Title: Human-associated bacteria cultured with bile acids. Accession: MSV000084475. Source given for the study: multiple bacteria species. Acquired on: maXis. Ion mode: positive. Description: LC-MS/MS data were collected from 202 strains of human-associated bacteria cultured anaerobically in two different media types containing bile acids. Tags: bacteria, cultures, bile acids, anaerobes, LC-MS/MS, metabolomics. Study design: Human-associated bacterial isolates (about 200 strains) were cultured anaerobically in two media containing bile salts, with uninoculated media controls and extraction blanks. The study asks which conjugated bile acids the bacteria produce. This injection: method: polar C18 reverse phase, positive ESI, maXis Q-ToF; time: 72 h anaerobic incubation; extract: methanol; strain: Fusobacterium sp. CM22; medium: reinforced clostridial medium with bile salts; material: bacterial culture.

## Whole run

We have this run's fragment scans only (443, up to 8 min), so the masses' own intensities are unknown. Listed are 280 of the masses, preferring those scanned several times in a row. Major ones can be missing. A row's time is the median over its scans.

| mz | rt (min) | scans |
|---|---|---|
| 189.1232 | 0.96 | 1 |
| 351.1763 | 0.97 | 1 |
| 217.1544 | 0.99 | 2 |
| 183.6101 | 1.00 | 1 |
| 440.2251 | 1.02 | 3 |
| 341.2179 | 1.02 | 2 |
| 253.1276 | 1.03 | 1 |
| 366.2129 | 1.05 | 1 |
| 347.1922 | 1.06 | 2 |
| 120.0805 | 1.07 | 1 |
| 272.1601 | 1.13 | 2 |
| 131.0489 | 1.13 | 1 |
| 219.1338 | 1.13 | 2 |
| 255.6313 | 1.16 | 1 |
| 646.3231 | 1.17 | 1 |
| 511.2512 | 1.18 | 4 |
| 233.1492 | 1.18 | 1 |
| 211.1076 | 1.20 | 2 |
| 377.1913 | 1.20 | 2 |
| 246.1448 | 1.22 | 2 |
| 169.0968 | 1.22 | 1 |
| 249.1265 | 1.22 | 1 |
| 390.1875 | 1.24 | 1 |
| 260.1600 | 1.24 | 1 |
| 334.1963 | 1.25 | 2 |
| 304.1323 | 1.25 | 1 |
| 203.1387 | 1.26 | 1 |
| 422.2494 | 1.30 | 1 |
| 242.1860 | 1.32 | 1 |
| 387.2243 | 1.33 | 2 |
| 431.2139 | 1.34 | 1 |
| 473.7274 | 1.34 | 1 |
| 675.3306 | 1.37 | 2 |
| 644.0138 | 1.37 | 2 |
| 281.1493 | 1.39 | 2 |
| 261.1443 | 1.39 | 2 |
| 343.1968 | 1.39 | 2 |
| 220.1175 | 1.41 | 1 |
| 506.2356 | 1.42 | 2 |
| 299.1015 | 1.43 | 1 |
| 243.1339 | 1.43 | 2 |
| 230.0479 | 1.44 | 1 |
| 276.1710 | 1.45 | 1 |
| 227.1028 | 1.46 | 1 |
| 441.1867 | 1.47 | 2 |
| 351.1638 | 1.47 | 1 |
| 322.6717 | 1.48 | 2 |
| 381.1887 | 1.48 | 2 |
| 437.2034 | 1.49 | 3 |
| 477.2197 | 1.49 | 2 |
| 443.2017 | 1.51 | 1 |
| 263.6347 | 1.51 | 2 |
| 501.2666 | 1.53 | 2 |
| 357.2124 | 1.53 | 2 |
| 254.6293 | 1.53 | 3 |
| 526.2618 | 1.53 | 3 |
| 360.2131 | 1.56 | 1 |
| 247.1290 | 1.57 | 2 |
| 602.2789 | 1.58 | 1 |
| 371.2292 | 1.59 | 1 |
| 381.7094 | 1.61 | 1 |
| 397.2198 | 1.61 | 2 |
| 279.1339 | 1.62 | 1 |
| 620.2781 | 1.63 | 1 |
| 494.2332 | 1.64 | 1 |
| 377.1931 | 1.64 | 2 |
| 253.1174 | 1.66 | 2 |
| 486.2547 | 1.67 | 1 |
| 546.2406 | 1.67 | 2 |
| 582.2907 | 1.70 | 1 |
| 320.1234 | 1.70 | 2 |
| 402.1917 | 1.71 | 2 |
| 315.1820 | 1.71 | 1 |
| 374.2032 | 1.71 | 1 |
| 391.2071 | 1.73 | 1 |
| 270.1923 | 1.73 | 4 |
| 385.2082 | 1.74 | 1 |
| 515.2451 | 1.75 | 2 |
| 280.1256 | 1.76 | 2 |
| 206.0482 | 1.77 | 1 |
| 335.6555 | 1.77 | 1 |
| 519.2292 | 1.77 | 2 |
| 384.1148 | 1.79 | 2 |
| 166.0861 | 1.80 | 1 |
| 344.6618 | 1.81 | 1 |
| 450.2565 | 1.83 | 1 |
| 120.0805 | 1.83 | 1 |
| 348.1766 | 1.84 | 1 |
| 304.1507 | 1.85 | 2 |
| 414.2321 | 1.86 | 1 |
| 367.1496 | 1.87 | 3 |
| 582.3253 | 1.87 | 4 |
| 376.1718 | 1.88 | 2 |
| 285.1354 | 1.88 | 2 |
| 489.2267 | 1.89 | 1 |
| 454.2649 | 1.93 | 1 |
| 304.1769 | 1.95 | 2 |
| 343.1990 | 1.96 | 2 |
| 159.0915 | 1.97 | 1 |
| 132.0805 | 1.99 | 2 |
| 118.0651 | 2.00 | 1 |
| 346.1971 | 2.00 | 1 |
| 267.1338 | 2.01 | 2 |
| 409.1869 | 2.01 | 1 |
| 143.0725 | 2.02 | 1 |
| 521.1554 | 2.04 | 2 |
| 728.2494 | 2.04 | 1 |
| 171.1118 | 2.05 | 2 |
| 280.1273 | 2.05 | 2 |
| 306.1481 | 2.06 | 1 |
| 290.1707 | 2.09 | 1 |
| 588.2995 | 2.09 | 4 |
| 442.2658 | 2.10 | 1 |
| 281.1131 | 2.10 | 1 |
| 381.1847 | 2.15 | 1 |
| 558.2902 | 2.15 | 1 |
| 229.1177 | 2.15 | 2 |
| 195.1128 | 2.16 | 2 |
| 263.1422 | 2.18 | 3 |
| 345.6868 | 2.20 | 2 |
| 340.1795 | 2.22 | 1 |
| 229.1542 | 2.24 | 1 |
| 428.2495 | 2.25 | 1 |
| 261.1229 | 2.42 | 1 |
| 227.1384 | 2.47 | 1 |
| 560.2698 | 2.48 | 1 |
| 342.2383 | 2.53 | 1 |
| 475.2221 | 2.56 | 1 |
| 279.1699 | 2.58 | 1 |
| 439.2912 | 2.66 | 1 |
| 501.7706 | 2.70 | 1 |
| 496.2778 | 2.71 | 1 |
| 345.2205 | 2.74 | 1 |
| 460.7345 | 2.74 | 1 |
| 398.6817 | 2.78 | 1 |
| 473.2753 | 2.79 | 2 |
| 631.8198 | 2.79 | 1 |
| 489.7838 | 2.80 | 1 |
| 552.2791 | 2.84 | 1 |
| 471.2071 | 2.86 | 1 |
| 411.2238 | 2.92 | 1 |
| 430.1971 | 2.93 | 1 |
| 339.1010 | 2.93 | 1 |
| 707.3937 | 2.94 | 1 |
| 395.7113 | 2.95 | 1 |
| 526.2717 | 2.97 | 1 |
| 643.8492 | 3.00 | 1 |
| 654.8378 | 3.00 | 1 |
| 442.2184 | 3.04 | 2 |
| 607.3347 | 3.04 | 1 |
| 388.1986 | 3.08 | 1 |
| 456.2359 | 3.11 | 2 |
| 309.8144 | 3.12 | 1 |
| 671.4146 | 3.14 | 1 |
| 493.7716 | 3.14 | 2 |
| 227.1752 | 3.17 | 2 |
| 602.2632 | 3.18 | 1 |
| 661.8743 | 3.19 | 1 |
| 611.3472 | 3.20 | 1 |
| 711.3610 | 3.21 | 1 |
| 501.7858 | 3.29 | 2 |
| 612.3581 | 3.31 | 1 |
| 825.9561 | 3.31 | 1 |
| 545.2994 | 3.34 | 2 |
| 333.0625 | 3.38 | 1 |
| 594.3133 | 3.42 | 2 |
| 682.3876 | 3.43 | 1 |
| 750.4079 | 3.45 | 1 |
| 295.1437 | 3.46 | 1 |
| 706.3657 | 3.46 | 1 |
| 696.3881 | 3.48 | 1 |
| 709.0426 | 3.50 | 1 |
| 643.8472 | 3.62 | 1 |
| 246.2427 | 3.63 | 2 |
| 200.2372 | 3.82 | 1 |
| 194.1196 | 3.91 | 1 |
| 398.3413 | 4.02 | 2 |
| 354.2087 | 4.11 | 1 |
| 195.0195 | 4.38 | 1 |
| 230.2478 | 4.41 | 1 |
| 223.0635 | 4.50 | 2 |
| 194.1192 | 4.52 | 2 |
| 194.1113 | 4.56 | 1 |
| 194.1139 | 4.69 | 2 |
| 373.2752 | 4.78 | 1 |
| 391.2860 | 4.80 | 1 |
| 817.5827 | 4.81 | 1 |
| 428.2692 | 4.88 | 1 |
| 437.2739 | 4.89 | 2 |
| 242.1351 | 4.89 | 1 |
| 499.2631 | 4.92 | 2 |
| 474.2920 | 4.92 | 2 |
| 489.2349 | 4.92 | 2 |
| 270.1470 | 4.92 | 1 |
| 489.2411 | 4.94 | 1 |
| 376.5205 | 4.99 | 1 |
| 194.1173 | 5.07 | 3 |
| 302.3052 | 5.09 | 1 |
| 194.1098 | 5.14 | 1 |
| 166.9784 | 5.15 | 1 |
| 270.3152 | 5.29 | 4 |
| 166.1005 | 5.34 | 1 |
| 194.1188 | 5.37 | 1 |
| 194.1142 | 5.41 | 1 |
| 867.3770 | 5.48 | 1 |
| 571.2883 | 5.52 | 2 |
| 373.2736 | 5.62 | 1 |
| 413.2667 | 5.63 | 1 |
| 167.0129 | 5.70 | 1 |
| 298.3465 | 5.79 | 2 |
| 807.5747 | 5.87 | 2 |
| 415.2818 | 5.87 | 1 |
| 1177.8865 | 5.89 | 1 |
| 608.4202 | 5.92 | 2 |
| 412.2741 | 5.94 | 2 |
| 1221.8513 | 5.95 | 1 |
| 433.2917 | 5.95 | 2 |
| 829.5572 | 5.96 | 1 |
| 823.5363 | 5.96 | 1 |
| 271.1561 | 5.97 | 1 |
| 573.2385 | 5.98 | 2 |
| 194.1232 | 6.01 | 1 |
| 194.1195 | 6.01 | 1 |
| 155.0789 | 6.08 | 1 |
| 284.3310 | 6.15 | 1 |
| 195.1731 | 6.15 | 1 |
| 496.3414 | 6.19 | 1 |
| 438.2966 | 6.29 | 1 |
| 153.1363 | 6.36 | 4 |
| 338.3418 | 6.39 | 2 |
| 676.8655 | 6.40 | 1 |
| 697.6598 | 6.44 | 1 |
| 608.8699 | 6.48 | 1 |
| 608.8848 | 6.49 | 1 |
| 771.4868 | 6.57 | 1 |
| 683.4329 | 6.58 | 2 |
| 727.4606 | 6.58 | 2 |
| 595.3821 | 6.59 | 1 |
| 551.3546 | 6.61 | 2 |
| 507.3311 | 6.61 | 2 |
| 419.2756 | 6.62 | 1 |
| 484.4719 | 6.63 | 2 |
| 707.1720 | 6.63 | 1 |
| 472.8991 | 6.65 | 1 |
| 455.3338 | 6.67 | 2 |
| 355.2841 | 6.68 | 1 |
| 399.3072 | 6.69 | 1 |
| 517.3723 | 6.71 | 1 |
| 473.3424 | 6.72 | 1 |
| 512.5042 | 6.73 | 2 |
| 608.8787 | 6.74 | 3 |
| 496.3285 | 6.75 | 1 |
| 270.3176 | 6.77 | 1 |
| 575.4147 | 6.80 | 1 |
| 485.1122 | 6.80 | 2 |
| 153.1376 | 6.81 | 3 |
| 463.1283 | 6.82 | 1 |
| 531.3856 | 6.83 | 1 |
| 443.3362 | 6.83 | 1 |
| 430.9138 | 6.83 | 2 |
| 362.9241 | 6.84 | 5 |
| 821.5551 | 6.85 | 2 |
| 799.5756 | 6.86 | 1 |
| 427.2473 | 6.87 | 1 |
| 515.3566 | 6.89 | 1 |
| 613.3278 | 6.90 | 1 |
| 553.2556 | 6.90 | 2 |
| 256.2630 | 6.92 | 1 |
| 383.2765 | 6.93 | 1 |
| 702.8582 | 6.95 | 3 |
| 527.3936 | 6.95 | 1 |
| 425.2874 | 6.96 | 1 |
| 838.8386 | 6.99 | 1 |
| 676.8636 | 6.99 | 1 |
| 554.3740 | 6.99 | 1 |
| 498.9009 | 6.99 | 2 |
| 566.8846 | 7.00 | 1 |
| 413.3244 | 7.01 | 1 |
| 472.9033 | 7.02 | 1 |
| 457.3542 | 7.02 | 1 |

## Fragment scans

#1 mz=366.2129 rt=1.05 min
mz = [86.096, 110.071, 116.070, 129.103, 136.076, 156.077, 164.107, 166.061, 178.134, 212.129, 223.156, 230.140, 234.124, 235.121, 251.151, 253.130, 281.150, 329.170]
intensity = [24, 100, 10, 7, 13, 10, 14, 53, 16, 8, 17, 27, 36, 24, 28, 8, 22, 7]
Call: Tentatively CCC(C)C(N)C(=O)NC(Cc1cnc[nH]1)C(=O)N1CCCC1C(=O)O or a related isomer (C17H27N5O4, [M+H]+).
Peak assignments: 86.096 C5H12N+; 110.071 C5H8N3+; 116.070 C5H10NO2+; 129.103 C6H13N2O+; 136.076 C8H10NO+; 156.077 C6H10N3O2+; 164.107 C10H14NO+; 166.061 C7H8N3O2+; 178.134 C10H16N3+ loss of C7H12N2O4; 212.129 C11H18NO3+ loss of C6H10N4O; 223.156 C11H19N4O+ loss of C6H9NO3; 234.124 C12H16N3O2+ loss of C5H12N2O2; 235.121 C13H17NO3+•; 251.151 C12H19N4O2+ loss of C5H9NO2; 253.130 C11H17N4O3+ loss of C6H11NO; 281.150 C14H21N2O4+ loss of C3H7N3

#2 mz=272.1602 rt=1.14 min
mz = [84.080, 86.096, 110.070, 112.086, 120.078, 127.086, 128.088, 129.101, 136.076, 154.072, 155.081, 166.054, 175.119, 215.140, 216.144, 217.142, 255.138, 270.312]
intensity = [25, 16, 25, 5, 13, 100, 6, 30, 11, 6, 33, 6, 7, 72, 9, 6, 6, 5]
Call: Tentatively Gly-Pro-Val, CC(C)C(NC(=O)C1CCCN1C(=O)CN)C(=O)O or a related isomer (C12H21N3O4, [M+H]+).
Peak assignments: 84.080 C5H10N+ loss of C7H12N2O4; 86.096 C5H12N+ loss of C7H10N2O4; 112.086 C5H10N3+ loss of C7H12O4; 127.086 C6H11N2O+ loss of C6H11NO3; 129.101 C6H13N2O+ loss of C6H9NO3; 136.076 C8H10NO+ loss of C4H12N2O3; 155.081 C7H11N2O2+ loss of C5H11NO2; 215.140 C10H19N2O3+ loss of C2H3NO

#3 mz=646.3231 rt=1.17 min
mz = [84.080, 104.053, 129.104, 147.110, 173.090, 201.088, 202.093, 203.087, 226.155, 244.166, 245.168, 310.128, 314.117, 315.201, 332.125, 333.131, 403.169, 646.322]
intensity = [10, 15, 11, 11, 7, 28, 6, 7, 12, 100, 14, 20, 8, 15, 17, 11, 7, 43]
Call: Tentatively CSCCC(NC(=O)C(C)NC(=O)C(N)CCC(=O)O)C(=O)NC(C)C(=O)N1CCCC1C(=O)NC(CCCCN)C(=O)O or a related isomer (C27H47N7O9S, [M+H]+). Likely class: Polypeptides.
Peak assignments: 84.080 C5H10N+; 104.053 C4H10NS+; 226.155 C11H20N3O2+; 244.166 C11H22N3O3+; 646.322 C27H48N7O9S+ (precursor)

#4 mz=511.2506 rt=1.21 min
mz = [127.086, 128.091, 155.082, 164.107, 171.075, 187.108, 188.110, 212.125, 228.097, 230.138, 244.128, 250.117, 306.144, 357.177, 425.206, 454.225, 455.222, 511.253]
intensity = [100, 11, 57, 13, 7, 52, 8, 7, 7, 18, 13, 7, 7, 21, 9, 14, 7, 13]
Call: Tentatively CC(NC(=O)C1CCCN1C(=O)CNC(=O)C1CC(O)CN1C(=O)C1CCCN1C(=O)CN)C(=O)O or a related isomer (C22H34N6O8, [M+H]+).
Peak assignments: 127.086 C6H11N2O+; 155.082 C7H11N2O2+; 164.107 C10H14NO+; 187.108 C8H15N2O3+; 212.125 C6H18N3O5+; 230.138 C11H20NO4+; 244.128 C8H16N6O3+•; 306.144 C15H20N3O4+; 357.177 C15H25N4O6+ loss of C7H10N2O2; 455.222 C19H31N6O7+ loss of C3H4O; 511.253 C22H35N6O8+ (precursor)

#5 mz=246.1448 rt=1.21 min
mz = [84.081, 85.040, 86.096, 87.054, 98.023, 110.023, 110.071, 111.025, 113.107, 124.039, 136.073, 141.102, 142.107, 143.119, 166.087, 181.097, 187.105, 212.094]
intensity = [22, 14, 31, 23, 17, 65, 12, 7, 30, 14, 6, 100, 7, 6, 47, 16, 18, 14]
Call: Tentatively Asn-Leu, CC(C)CC(NC(=O)C(N)CC(N)=O)C(=O)O or a related isomer (C10H19N3O4, [M+H]+).
Peak assignments: 84.081 C5H10N+ loss of C5H10N2O4; 85.040 C3H5N2O+ loss of C7H15NO3; 86.096 C5H12N+ loss of C5H8N2O4; 87.054 C3H7N2O+ loss of C7H13NO3; 98.023 C4H4NO2+ loss of C6H16N2O2; 110.023 C5H4NO2+; 110.071 C5H8N3+ loss of C5H12O4; 113.107 C6H13N2+ loss of C4H7NO4; 124.039 C6H6NO2+; 141.102 C7H13N2O+ loss of C3H7NO3; 166.087 C9H12NO2+; 181.097 C9H13N2O2+

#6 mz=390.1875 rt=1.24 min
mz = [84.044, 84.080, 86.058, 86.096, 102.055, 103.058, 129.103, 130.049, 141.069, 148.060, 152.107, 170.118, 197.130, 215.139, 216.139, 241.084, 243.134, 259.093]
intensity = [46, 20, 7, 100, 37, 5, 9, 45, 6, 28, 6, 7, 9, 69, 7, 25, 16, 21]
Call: Tentatively Leu-Glu-Glu, CC(C)CC(N)C(=O)NC(CCC(=O)O)C(=O)NC(CCC(=O)O)C(=O)O or a related isomer (C16H27N3O8, [M+H]+).
Peak assignments: 84.044 C4H6NO+; 84.080 C5H10N+; 86.096 C5H12N+; 102.055 C4H8NO2+; 129.103 C6H13N2O+; 141.069 C11H9+; 148.060 C5H10NO4+; 152.107 C9H14NO+; 170.118 C9H16NO2+; 215.139 C10H19N2O3+ loss of C6H9NO5; 216.139 C14H18NO+; 241.084 C13H11N3O2+•; 243.134 C11H19N2O4+ loss of C5H9NO4; 259.093 C10H15N2O6+ loss of C6H13NO2
Ranked candidates for C16H27N3O8 [M+H]+: Leu-Glu-Glu, CC(C)CC(N)C(=O)NC(CCC(=O)O)C(=O)NC(CCC(=O)O)C(=O)O (0.40); Ile-Glu-Glu, CCC(C)C(N)C(=O)NC(CCC(=O)O)C(=O)NC(CCC(=O)O)C(=O)O (0.06); not listed (0.54)

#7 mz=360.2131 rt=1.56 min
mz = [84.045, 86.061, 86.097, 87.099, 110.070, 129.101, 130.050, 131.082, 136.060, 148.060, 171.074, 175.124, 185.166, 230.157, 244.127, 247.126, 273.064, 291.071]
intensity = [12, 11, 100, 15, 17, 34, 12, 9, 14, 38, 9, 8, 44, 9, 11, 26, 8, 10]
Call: Tentatively Leu-Val-Glu, CC(C)CC(N)C(=O)NC(C(=O)NC(CCC(=O)O)C(=O)O)C(C)C or a related isomer (C16H29N3O6, [M+H]+).
Peak assignments: 86.061 C4H8NO+; 86.097 C5H12N+; 110.070 C5H8N3+; 130.050 C5H8NO3+; 131.082 C5H11N2O2+; 136.060 C4H10NO4+; 148.060 C5H10NO4+; 175.124 C11H15N2+; 185.166 C10H21N2O+ loss of C6H9NO5
Ranked candidates for C16H29N3O6 [M+H]+: Leu-Val-Glu, CC(C)CC(N)C(=O)NC(C(=O)NC(CCC(=O)O)C(=O)O)C(C)C (0.28); Ile-Val-Glu, CCC(C)C(N)C(=O)NC(C(=O)NC(CCC(=O)O)C(=O)O)C(C)C (0.13); not listed (0.59)

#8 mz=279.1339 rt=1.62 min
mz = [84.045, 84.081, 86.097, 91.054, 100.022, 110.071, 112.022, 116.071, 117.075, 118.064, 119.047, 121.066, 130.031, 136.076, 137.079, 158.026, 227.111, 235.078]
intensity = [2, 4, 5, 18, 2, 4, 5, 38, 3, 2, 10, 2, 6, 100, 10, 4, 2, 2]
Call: tyrosyl-proline, NC(Cc1ccc(O)cc1)C(=O)N1CCCC1C(=O)O or a close isomer (C14H18N2O4, [M+H]+).
Peak assignments: 86.097 C5H12N+ loss of C9H7NO4; 91.054 C7H7+ loss of C7H12N2O4; 116.071 C5H10NO2+ loss of C9H9NO2; 136.076 C8H10NO+ loss of C6H9NO3

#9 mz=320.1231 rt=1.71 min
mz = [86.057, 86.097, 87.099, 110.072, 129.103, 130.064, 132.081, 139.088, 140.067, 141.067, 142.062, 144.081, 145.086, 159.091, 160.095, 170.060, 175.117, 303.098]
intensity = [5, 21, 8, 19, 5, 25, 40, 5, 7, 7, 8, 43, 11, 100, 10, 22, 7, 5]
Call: Likely Tryptophyl-Aspartate, NC(Cc1c[nH]c2ccccc12)C(=O)NC(CC(=O)O)C(=O)O or a close isomer (C15H17N3O5, [M+H]+). Likely class: Carboxylic acids and derivatives.
Peak assignments: 86.097 C5H12N+; 110.072 C5H8N3+; 129.103 C6H13N2O+ loss of C9H5NO4; 130.064 C9H8N+ loss of C6H10N2O5; 132.081 C9H10N+ loss of C6H8N2O5; 141.067 C6H9N2O2+ loss of C9H9NO3; 144.081 C10H10N+ loss of C5H8N2O5; 159.091 C10H11N2+ loss of C5H7NO5; 170.060 C11H8NO+ loss of C4H10N2O4; 303.098 C15H15N2O5+ loss of NH3

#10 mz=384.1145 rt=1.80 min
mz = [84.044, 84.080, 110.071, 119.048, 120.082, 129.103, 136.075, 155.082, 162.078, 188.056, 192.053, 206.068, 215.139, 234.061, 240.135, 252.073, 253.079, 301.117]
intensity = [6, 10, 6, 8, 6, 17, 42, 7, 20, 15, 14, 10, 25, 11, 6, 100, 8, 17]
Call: [M+H]+ of C14H17N5O8, probably S-N6-succinyladenosine, O=C(O)CC(Nc1ncnc2c1ncn2C1OC(CO)C(O)C1O)C(=O)O.
Peak assignments: 84.044 C4H6NO+; 84.080 C5H10N+; 110.071 C5H8N3+; 119.048 C8H7O+; 120.082 C8H10N+; 129.103 C6H13N2O+; 136.075 C8H10NO+; 155.082 C7H11N2O2+; 162.078 C7H8N5+; 192.053 C9H8N2O3+•; 206.068 C8H8N5O2+ loss of C6H10O6; 240.135 C11H18N3O3+ loss of C3N2O5; 252.073 C9H10N5O4+ (piece *n1cnc2c(NC(CC(=O)O)C(=O)O)ncnc21)
Ranked candidates for C14H17N5O8 [M+H]+: S-N6-succinyladenosine, O=C(O)CC(Nc1ncnc2c1ncn2C1OC(CO)C(O)C1O)C(=O)O (0.78); not listed (0.22)

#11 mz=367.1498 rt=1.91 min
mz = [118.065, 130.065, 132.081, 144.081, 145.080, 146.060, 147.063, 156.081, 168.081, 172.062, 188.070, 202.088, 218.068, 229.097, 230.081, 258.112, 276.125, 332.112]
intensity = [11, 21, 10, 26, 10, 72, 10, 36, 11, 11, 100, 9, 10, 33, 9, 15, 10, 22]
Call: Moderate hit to 1-beta-D-Glucopyranosyl-L-tryptophan, NC(Cc1cn(C2OC(CO)C(O)C(O)C2O)c2ccccc12)C(=O)O; C17H22N2O7 as [M+H]+. The formula is firmer than the structure.
Peak assignments: 118.065 C8H8N+; 130.065 C9H8N+; 132.081 C9H10N+; 144.081 C10H10N+; 146.060 C9H8NO+; 156.081 C11H10N+; 168.081 C12H10N+ loss of C5H13NO7; 188.070 C11H10NO2+ loss of C6H13NO5; 218.068 C11H10N2O3+•; 229.097 C13H13N2O2+ loss of C4H10O5; 230.081 C13H12NO3+ loss of C4H11NO4; 258.112 C15H16NO3+ loss of C2H7NO4; 332.112 C17H18NO6+ loss of H2O + NH3

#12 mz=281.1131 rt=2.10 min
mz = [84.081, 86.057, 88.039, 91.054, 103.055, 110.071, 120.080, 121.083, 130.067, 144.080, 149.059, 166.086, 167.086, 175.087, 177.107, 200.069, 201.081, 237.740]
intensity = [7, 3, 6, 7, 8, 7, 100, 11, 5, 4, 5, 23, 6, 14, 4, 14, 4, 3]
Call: [M+H]+ of C13H16N2O5. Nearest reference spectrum Asp-Phe, NC(CC(=O)O)C(O)=NC(Cc1ccccc1)C(=O)O; the fit is partial, so an isomer is as likely.
Peak assignments: 88.039 C3H6NO2+ loss of C10H11NO3; 91.054 C7H7+ loss of C6H10N2O5; 103.055 C8H7+ loss of C5H10N2O5; 120.080 C8H10N+ loss of C5H7NO5; 149.059 C9H9O2+ loss of C4H8N2O3; 166.086 C9H12NO2+ loss of C4H5NO3; 175.087 C10H11N2O+ loss of C3H6O4; 200.069 C12H10NO2+

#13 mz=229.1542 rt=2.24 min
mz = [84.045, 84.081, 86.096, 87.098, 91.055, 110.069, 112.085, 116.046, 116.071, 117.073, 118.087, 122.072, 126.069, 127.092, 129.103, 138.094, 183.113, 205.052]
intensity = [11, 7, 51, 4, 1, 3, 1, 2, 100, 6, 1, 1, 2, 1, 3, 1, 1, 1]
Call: Tentatively H-Ile-Pro-OH, CCC(C)C(N)C(=O)N1CCCC1C(=O)O or a related isomer (C11H20N2O3, [M+H]+).
Peak assignments: 84.045 C4H6NO+ loss of C7H15NO2; 84.081 C5H10N+ loss of C6H11NO3; 86.096 C5H12N+ loss of C6H9NO3; 116.071 C5H10NO2+ loss of C6H11NO
Ranked candidates for C11H20N2O3 [M+H]+: H-Ile-Pro-OH, CCC(C)C(N)C(=O)N1CCCC1C(=O)O (0.18); Leucylproline, CC(C)CC(N)C(=O)N1CCCC1C(=O)O (0.14); not listed (0.68)

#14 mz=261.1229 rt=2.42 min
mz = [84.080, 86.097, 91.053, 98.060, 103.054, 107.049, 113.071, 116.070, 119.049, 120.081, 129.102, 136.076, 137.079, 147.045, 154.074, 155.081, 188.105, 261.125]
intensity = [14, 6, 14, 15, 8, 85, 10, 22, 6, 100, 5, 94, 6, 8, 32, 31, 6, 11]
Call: Likely cyclo(tyrosyl-prolyl), O=C1NC(Cc2ccc(O)cc2)C(=O)N2CCCC12 or a close isomer (C14H16N2O3, [M+H]+).
Peak assignments: 84.080 C5H10N+ loss of C9H7NO3; 86.097 C5H12N+ loss of C9H5NO3; 91.053 C7H7+ loss of C7H10N2O3; 98.060 C5H8NO+ loss of C9H9NO2; 103.054 C8H7+ loss of C6H10N2O3; 107.049 C7H7O+ loss of C7H10N2O2; 113.071 C5H9N2O+ loss of C9H8O2; 116.070 C5H10NO2+ loss of C9H7NO; 119.049 C8H7O+ loss of C6H10N2O2; 120.081 C8H10N+ loss of C6H7NO3; 129.102 C6H13N2O+ loss of C8H4O2; 136.076 C8H10NO+ loss of C6H7NO2; 147.045 C9H7O2+ loss of C5H10N2O; 154.074 C7H10N2O2+•; 155.081 C7H11N2O2+ loss of C7H6O; 261.125 C14H17N2O3+ (precursor)

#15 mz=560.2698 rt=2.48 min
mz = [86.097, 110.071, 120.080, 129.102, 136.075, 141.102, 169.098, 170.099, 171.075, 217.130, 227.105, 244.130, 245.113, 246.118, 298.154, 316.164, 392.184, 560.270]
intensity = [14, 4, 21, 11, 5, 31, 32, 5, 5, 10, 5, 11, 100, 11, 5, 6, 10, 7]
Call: Likely CC(N)C(=O)N1CCCC1C(=O)NC(Cc1ccccc1)C(=O)N1CCCC1C(=O)NC(CCC(=O)O)C(=O)O or a close isomer (C27H37N5O8, [M+H]+).
Peak assignments: 86.097 C5H12N+; 110.071 C5H8N3+; 120.080 C8H10N+; 129.102 C6H13N2O+; 136.075 C8H10NO+; 141.102 C7H13N2O+; 169.098 C8H13N2O2+; 217.130 C8H17N4O3+; 244.130 C10H18N3O4+; 245.113 C10H17N2O5+; 298.154 C17H20N3O2+; 316.164 C17H22N3O3+; 560.270 C27H38N5O8+ (precursor)

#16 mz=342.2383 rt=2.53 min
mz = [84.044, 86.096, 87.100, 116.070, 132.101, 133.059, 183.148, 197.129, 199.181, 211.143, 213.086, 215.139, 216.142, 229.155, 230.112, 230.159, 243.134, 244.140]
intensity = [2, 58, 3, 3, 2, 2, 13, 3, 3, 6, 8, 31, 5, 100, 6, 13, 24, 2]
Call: diprotin A, CCC(C)C(N)C(=O)N1CCCC1C(=O)NC(C(=O)O)C(C)CC or a close isomer (C17H31N3O4, [M+H]+).
Peak assignments: 86.096 C5H12N+; 213.086 C9H13N2O4+ loss of C8H19N; 215.139 C10H19N2O3+ loss of C7H13NO; 229.155 C11H21N2O3+ loss of C6H11NO; 243.134 C11H19N2O4+ loss of C6H13N

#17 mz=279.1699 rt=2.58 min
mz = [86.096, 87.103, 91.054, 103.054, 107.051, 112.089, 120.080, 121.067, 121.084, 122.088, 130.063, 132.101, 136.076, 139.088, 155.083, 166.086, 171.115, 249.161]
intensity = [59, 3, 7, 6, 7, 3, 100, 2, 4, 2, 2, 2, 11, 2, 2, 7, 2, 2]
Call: Likely H-Ile-Phe, CCC(C)C(N)C(=O)NC(Cc1ccccc1)C(=O)O or a close isomer (C15H22N2O3, [M+H]+).
Peak assignments: 86.096 C5H12N+ loss of C10H11NO3; 91.054 C7H7+ loss of C8H16N2O3; 103.054 C8H7+ loss of C7H16N2O3; 120.080 C8H10N+ loss of C7H13NO3; 136.076 C8H10NO+ loss of C7H13NO2; 166.086 C9H12NO2+ loss of C6H11NO

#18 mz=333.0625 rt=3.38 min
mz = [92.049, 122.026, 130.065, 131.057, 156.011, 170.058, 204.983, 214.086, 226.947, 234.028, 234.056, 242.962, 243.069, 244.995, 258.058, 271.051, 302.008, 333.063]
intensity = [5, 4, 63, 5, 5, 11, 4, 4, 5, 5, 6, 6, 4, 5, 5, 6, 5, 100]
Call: Likely Sulfadimethoxine, COc1cc(NS(=O)(=O)c2ccc(N)cc2)nc(OC)n1 or a close isomer (C12H14N4O4S, [M+Na]+). This ion alone may not settle the call.
Peak assignments: 92.049 C6H6N+; 130.065 C9H8N+; 156.011 C6H6NO2S+ loss of C6H8N3NaO2; 234.056 C10H13NNaO2S+ loss of C2HN3O2; 333.063 C12H14N4NaO4S+ (precursor)

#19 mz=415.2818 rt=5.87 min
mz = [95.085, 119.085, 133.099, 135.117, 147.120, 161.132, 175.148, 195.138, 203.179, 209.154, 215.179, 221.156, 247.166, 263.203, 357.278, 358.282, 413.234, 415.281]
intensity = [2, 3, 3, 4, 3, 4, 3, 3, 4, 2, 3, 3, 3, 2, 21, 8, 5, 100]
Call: ChenoDeoxyCholic acid, CC(CCC(=O)O)C1CCC2C3C(O)CC4CC(O)CCC4(C)C3CCC12C or a close isomer (C24H40O4, [M+Na]+). Likely class: Steroids and steroid derivatives.
Peak assignments: 95.085 C7H11+; 119.085 C9H11+; 135.117 C10H15+; 161.132 C12H17+; 175.148 C13H19+; 195.138 C12H19O2+; 203.179 C15H23+; 209.154 C13H21O2+; 215.179 C16H23+; 247.166 C14H24NaO2+ loss of C10H16O2; 415.281 C24H40NaO4+ (precursor)

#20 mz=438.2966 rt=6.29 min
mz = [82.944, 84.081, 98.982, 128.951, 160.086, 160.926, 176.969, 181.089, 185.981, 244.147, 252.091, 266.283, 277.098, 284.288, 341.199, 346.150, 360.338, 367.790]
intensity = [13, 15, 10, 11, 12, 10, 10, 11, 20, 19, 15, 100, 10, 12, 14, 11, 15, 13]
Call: Tentatively the lipid LPE O-16:1 (C21H44NO6P, [M+H]+).

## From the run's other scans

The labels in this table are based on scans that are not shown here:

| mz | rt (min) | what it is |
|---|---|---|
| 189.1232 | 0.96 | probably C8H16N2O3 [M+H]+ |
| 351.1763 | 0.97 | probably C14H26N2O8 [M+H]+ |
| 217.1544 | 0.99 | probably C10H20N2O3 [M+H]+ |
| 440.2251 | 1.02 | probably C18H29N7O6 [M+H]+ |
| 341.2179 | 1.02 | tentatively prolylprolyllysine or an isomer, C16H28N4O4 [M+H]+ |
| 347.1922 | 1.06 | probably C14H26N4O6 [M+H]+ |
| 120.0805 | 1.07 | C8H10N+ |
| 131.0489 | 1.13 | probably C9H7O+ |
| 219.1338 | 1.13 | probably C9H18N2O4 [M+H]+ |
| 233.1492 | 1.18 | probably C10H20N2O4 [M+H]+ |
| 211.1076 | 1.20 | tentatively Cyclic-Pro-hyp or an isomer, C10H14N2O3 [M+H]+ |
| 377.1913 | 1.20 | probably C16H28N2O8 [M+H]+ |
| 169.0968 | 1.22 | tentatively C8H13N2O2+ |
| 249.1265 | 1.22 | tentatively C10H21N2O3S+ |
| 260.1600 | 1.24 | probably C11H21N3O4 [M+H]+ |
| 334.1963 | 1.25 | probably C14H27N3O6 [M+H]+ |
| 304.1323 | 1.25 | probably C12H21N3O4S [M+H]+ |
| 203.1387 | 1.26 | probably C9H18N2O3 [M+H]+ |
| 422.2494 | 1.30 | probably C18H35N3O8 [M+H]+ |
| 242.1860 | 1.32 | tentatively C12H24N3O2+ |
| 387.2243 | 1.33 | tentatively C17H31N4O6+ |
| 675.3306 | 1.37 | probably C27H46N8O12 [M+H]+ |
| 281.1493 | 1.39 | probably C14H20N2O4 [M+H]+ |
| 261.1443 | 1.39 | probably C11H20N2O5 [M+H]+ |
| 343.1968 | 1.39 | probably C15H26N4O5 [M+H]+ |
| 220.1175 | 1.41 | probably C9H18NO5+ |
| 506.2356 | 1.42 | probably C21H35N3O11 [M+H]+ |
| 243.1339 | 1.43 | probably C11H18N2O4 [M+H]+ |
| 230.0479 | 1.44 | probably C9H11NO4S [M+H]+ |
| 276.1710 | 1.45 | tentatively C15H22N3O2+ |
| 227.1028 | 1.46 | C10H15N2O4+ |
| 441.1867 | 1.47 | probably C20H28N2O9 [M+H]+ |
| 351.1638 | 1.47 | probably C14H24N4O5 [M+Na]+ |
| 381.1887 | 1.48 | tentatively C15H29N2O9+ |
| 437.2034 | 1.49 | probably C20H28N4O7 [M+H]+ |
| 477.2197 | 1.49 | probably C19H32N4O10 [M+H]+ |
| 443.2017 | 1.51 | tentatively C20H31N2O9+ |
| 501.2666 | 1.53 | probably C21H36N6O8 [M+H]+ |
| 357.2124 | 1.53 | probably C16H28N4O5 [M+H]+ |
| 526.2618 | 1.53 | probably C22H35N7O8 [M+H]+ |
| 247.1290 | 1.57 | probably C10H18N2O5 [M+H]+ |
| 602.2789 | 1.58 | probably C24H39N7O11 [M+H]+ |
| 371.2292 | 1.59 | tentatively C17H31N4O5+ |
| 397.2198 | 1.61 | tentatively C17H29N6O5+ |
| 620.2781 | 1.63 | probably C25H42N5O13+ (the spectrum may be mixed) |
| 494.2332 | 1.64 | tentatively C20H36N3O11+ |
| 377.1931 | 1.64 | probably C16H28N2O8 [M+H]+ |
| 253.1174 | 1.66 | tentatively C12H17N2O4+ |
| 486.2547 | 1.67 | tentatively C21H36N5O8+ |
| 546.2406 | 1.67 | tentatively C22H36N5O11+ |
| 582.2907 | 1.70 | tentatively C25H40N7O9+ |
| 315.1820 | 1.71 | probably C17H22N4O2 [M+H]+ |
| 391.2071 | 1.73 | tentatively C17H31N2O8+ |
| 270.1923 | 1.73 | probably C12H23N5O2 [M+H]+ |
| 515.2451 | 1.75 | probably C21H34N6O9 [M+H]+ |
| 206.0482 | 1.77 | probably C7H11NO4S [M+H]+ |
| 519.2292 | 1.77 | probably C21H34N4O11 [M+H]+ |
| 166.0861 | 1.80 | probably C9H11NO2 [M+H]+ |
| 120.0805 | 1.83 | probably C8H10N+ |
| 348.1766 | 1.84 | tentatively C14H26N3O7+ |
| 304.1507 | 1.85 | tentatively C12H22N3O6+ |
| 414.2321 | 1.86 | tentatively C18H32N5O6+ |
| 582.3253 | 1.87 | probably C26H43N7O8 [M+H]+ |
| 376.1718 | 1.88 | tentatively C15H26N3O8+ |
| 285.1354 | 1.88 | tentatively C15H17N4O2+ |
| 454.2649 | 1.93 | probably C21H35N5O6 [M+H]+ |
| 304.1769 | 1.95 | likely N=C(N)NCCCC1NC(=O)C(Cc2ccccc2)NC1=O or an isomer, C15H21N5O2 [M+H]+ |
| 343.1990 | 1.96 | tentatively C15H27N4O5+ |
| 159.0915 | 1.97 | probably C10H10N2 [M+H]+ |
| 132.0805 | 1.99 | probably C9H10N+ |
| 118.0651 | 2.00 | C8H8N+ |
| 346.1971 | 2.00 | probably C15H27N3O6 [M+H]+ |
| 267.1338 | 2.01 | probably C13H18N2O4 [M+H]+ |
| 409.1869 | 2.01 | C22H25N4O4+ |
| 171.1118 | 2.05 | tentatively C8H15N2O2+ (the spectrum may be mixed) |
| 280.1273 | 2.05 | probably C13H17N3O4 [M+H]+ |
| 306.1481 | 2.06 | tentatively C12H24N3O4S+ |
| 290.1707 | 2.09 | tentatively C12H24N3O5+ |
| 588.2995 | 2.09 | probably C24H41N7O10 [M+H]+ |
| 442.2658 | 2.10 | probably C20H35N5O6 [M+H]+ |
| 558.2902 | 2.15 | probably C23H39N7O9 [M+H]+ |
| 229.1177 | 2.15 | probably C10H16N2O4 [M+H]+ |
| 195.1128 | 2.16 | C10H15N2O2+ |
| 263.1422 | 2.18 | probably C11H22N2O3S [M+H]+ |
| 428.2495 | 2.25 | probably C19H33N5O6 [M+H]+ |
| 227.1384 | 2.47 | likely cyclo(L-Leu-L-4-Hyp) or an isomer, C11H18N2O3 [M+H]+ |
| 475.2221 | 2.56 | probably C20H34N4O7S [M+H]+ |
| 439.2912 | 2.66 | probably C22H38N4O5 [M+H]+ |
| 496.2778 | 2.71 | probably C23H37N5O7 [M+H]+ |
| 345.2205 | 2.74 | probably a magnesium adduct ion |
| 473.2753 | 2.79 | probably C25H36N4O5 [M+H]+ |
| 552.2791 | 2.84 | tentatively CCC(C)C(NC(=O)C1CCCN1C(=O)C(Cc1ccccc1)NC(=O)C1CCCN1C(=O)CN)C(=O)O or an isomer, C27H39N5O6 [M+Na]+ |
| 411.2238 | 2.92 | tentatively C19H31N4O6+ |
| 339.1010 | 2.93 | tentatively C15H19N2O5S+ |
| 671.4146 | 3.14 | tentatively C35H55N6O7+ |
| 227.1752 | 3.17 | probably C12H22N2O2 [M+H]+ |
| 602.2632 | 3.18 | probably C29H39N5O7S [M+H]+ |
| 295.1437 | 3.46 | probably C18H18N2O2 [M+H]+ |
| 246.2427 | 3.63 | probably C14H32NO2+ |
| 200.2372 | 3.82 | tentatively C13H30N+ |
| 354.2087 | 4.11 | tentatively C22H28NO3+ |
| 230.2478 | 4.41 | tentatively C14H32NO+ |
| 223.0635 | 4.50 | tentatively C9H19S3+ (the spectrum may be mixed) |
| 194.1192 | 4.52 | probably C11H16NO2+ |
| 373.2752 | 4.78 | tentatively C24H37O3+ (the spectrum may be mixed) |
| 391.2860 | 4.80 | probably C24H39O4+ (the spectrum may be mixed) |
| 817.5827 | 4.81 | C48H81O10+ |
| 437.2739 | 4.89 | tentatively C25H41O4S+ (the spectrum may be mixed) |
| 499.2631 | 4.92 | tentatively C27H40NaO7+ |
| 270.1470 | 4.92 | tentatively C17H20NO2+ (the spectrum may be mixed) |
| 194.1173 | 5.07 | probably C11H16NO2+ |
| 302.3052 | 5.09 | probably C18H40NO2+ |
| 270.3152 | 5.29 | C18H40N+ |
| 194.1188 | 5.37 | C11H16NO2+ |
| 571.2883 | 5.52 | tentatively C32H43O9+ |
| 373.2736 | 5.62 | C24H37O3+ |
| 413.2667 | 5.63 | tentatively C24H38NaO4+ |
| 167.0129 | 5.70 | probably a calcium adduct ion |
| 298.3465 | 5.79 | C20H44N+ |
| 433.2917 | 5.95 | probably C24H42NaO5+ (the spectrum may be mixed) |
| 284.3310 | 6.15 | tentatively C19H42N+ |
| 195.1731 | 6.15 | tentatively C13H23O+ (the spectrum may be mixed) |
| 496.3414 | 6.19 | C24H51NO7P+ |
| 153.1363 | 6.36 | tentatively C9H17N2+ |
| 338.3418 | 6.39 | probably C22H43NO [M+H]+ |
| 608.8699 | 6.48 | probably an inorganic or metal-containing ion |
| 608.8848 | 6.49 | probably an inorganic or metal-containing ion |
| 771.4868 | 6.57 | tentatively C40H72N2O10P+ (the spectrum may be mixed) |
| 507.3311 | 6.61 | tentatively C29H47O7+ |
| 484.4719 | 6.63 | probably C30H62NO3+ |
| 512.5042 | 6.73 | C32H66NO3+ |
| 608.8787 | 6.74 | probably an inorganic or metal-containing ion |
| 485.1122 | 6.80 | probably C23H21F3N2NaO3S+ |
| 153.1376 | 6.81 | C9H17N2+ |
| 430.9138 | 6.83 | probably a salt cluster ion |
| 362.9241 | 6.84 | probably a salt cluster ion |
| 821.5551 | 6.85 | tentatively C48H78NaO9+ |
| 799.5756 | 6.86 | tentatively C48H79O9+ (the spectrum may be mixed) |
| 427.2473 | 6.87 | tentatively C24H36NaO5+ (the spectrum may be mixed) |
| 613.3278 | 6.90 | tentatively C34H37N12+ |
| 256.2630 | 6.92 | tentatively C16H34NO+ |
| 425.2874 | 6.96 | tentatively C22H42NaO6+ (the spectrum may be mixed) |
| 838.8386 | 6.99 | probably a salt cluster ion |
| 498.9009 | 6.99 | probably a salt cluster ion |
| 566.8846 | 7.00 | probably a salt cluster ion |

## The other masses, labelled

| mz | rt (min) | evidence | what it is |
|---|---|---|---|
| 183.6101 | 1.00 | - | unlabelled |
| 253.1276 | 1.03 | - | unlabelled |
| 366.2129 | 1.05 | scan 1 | tentatively CCC(C)C(N)C(=O)NC(Cc1cnc[nH]1)C(=O)N1CCCC1C(=O)O or an isomer, C17H27N5O4 [M+H]+ |
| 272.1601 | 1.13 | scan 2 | tentatively Gly-Pro-Val or an isomer, C12H21N3O4 [M+H]+ |
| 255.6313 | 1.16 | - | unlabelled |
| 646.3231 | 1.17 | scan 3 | tentatively CSCCC(NC(=O)C(C)NC(=O)C(N)CCC(=O)O)C(=O)NC(C)C(=O)N1CCCC1C(=O)NC(CCCCN)C(=O)O or an isomer, C27H47N7O9S [M+H]+ |
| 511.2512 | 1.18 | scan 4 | tentatively CC(NC(=O)C1CCCN1C(=O)CNC(=O)C1CC(O)CN1C(=O)C1CCCN1C(=O)CN)C(=O)O or an isomer, C22H34N6O8 [M+H]+ |
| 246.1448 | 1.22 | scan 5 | tentatively Asn-Leu or an isomer, C10H19N3O4 [M+H]+ |
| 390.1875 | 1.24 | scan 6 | tentatively Leu-Glu-Glu or an isomer, C16H27N3O8 [M+H]+ |
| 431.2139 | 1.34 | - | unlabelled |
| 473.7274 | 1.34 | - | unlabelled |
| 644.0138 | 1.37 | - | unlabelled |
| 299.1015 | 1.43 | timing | probably [M+K]+ of the molecule that gives 261.1443 (C11H20N2O5) |
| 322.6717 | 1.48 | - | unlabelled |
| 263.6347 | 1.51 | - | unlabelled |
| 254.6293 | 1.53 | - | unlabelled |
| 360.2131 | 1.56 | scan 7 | tentatively Leu-Val-Glu or an isomer, C16H29N3O6 [M+H]+ |
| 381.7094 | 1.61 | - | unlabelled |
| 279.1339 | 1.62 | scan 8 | tyrosyl-proline or an isomer, C14H18N2O4 [M+H]+ |
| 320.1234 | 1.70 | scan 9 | likely Tryptophyl-Aspartate or an isomer, C15H17N3O5 [M+H]+ |
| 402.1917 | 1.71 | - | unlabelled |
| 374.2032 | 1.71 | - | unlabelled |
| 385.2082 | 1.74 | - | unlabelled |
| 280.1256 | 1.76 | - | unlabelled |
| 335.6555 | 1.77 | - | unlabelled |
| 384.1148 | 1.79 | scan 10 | likely S-N6-succinyladenosine, C14H17N5O8 [M+H]+ |
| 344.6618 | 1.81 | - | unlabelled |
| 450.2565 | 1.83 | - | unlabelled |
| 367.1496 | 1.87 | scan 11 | tentatively 1-beta-D-Glucopyranosyl-L-tryptophan or an isomer, C17H22N2O7 [M+H]+ |
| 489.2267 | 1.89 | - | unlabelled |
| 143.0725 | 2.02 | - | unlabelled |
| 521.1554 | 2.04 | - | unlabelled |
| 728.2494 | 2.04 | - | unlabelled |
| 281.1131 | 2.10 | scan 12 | tentatively Asp-Phe or an isomer, C13H16N2O5 [M+H]+ |
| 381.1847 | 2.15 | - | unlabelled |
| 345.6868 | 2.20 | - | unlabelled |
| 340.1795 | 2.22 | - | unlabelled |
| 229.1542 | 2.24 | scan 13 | tentatively H-Ile-Pro-OH or an isomer, C11H20N2O3 [M+H]+ |
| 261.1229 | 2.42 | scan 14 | likely cyclo(tyrosyl-prolyl) or an isomer, C14H16N2O3 [M+H]+ |
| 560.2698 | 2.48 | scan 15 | likely CC(N)C(=O)N1CCCC1C(=O)NC(Cc1ccccc1)C(=O)N1CCCC1C(=O)NC(CCC(=O)O)C(=O)O or an isomer, C27H37N5O8 [M+H]+ |
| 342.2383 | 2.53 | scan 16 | diprotin A or an isomer, C17H31N3O4 [M+H]+ |
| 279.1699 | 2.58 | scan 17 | likely H-Ile-Phe or an isomer, C15H22N2O3 [M+H]+ |
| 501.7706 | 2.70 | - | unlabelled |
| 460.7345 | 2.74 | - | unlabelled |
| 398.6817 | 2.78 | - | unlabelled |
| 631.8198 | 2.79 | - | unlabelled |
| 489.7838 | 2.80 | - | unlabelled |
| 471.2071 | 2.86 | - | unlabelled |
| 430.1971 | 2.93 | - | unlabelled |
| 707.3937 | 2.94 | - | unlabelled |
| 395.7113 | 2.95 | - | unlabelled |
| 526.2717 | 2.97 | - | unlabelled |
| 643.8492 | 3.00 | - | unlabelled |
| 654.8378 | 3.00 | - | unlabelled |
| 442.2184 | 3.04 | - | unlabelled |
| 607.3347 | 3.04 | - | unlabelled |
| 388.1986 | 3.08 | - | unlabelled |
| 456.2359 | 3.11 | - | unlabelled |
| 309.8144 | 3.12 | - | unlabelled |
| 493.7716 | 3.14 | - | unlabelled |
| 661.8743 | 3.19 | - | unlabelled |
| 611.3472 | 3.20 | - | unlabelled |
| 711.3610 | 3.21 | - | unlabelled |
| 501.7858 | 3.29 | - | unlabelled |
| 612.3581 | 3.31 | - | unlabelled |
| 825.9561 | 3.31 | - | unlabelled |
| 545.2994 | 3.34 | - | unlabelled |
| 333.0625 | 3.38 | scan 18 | likely Sulfadimethoxine or an isomer, C12H14N4O4S [M+Na]+, often an added standard |
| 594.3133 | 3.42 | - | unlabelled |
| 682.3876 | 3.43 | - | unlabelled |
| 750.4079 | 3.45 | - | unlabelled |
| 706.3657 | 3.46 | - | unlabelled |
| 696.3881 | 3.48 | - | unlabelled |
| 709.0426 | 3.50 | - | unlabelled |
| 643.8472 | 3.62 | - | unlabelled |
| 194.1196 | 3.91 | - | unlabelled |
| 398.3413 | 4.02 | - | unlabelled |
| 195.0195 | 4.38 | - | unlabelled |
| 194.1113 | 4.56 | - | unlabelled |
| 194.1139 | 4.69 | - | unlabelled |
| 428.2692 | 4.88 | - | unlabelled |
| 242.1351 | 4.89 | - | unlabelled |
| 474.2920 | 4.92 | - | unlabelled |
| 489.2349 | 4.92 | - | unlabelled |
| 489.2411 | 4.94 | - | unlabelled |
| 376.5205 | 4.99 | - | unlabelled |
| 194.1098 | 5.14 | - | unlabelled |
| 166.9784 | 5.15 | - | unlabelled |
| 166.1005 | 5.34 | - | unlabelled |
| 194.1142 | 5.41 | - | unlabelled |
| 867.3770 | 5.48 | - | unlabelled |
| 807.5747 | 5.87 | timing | probably [2M+Na]+ of the molecule that gives 415.2818 (ChenoDeoxyCholic acid or an isomer) |
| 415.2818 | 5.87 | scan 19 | ChenoDeoxyCholic acid or an isomer, C24H40O4 [M+Na]+ |
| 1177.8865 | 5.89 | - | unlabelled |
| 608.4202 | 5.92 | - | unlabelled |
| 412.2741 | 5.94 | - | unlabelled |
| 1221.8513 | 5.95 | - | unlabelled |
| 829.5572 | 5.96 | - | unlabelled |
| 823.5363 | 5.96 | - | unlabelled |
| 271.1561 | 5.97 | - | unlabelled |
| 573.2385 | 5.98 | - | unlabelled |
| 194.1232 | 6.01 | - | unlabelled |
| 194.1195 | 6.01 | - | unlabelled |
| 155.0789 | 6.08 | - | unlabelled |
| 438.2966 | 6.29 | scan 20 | tentatively LPE O-16:1, C21H44NO6P [M+H]+ |
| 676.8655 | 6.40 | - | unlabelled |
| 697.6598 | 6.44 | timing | probably [2M+Na]+ of the molecule that gives 338.3418 (C22H43NO) |
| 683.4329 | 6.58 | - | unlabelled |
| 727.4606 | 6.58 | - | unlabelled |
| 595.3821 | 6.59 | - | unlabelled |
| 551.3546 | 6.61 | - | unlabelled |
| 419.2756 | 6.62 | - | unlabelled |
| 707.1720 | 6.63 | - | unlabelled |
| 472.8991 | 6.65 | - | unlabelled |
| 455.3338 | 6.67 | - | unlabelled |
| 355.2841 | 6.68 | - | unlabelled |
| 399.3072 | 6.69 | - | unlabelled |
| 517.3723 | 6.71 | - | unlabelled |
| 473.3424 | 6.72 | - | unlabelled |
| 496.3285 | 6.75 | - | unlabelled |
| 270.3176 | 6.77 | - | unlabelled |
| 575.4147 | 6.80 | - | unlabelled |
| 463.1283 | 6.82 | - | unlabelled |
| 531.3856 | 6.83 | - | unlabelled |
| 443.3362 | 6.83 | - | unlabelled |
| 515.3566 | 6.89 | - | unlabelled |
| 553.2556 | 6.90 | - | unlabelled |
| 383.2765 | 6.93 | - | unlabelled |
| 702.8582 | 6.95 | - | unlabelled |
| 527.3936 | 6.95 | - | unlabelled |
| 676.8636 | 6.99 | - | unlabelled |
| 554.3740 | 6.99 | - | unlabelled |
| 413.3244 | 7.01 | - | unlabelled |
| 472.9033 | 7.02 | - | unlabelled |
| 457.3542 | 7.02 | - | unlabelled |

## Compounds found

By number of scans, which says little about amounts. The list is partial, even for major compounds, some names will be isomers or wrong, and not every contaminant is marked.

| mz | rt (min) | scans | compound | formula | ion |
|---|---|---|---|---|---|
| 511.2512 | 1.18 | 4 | tentatively CC(NC(=O)C1CCCN1C(=O)CNC(=O)C1CC(O)CN1C(=O)C1CCCN1C(=O)CN)C(=O)O or an isomer | C22H34N6O8 | [M+H]+ |
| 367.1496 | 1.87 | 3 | tentatively 1-beta-D-Glucopyranosyl-L-tryptophan or an isomer | C17H22N2O7 | [M+H]+ |
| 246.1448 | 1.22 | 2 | tentatively Asn-Leu or an isomer | C10H19N3O4 | [M+H]+ |
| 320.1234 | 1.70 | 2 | likely Tryptophyl-Aspartate or an isomer | C15H17N3O5 | [M+H]+ |
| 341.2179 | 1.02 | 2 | tentatively prolylprolyllysine or an isomer | C16H28N4O4 | [M+H]+ |
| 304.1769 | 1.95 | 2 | likely N=C(N)NCCCC1NC(=O)C(Cc2ccccc2)NC1=O or an isomer | C15H21N5O2 | [M+H]+ |
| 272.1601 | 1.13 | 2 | tentatively Gly-Pro-Val or an isomer | C12H21N3O4 | [M+H]+ |
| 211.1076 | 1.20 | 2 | tentatively Cyclic-Pro-hyp or an isomer | C10H14N2O3 | [M+H]+ |
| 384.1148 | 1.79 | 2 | likely S-N6-succinyladenosine | C14H17N5O8 | [M+H]+ |
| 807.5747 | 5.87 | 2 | ChenoDeoxyCholic acid or an isomer | C24H40O4 | probably [2M+Na]+ |
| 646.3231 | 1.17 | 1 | tentatively CSCCC(NC(=O)C(C)NC(=O)C(N)CCC(=O)O)C(=O)NC(C)C(=O)N1CCCC1C(=O)NC(CCCCN)C(=O)O or an isomer | C27H47N7O9S | [M+H]+ |
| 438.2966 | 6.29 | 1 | tentatively LPE O-16:1 | C21H44NO6P | [M+H]+ |
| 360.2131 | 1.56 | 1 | tentatively Leu-Val-Glu or an isomer | C16H29N3O6 | [M+H]+ |
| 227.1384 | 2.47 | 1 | likely cyclo(L-Leu-L-4-Hyp) or an isomer | C11H18N2O3 | [M+H]+ |
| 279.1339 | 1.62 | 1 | tyrosyl-proline or an isomer | C14H18N2O4 | [M+H]+ |
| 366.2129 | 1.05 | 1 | tentatively CCC(C)C(N)C(=O)NC(Cc1cnc[nH]1)C(=O)N1CCCC1C(=O)O or an isomer | C17H27N5O4 | [M+H]+ |
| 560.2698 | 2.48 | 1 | likely CC(N)C(=O)N1CCCC1C(=O)NC(Cc1ccccc1)C(=O)N1CCCC1C(=O)NC(CCC(=O)O)C(=O)O or an isomer | C27H37N5O8 | [M+H]+ |
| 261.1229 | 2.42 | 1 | likely cyclo(tyrosyl-prolyl) or an isomer | C14H16N2O3 | [M+H]+ |
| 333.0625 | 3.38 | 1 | likely Sulfadimethoxine or an isomer, often an added standard | C12H14N4O4S | [M+Na]+ |
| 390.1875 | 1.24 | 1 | tentatively Leu-Glu-Glu or an isomer | C16H27N3O8 | [M+H]+ |
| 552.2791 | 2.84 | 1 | tentatively CCC(C)C(NC(=O)C1CCCN1C(=O)C(Cc1ccccc1)NC(=O)C1CCCN1C(=O)CN)C(=O)O or an isomer | C27H39N5O6 | [M+Na]+ |
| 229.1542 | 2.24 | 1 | tentatively H-Ile-Pro-OH or an isomer | C11H20N2O3 | [M+H]+ |
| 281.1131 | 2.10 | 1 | tentatively Asp-Phe or an isomer | C13H16N2O5 | [M+H]+ |
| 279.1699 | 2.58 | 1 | likely H-Ile-Phe or an isomer | C15H22N2O3 | [M+H]+ |
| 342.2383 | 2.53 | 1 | diprotin A or an isomer | C17H31N3O4 | [M+H]+ |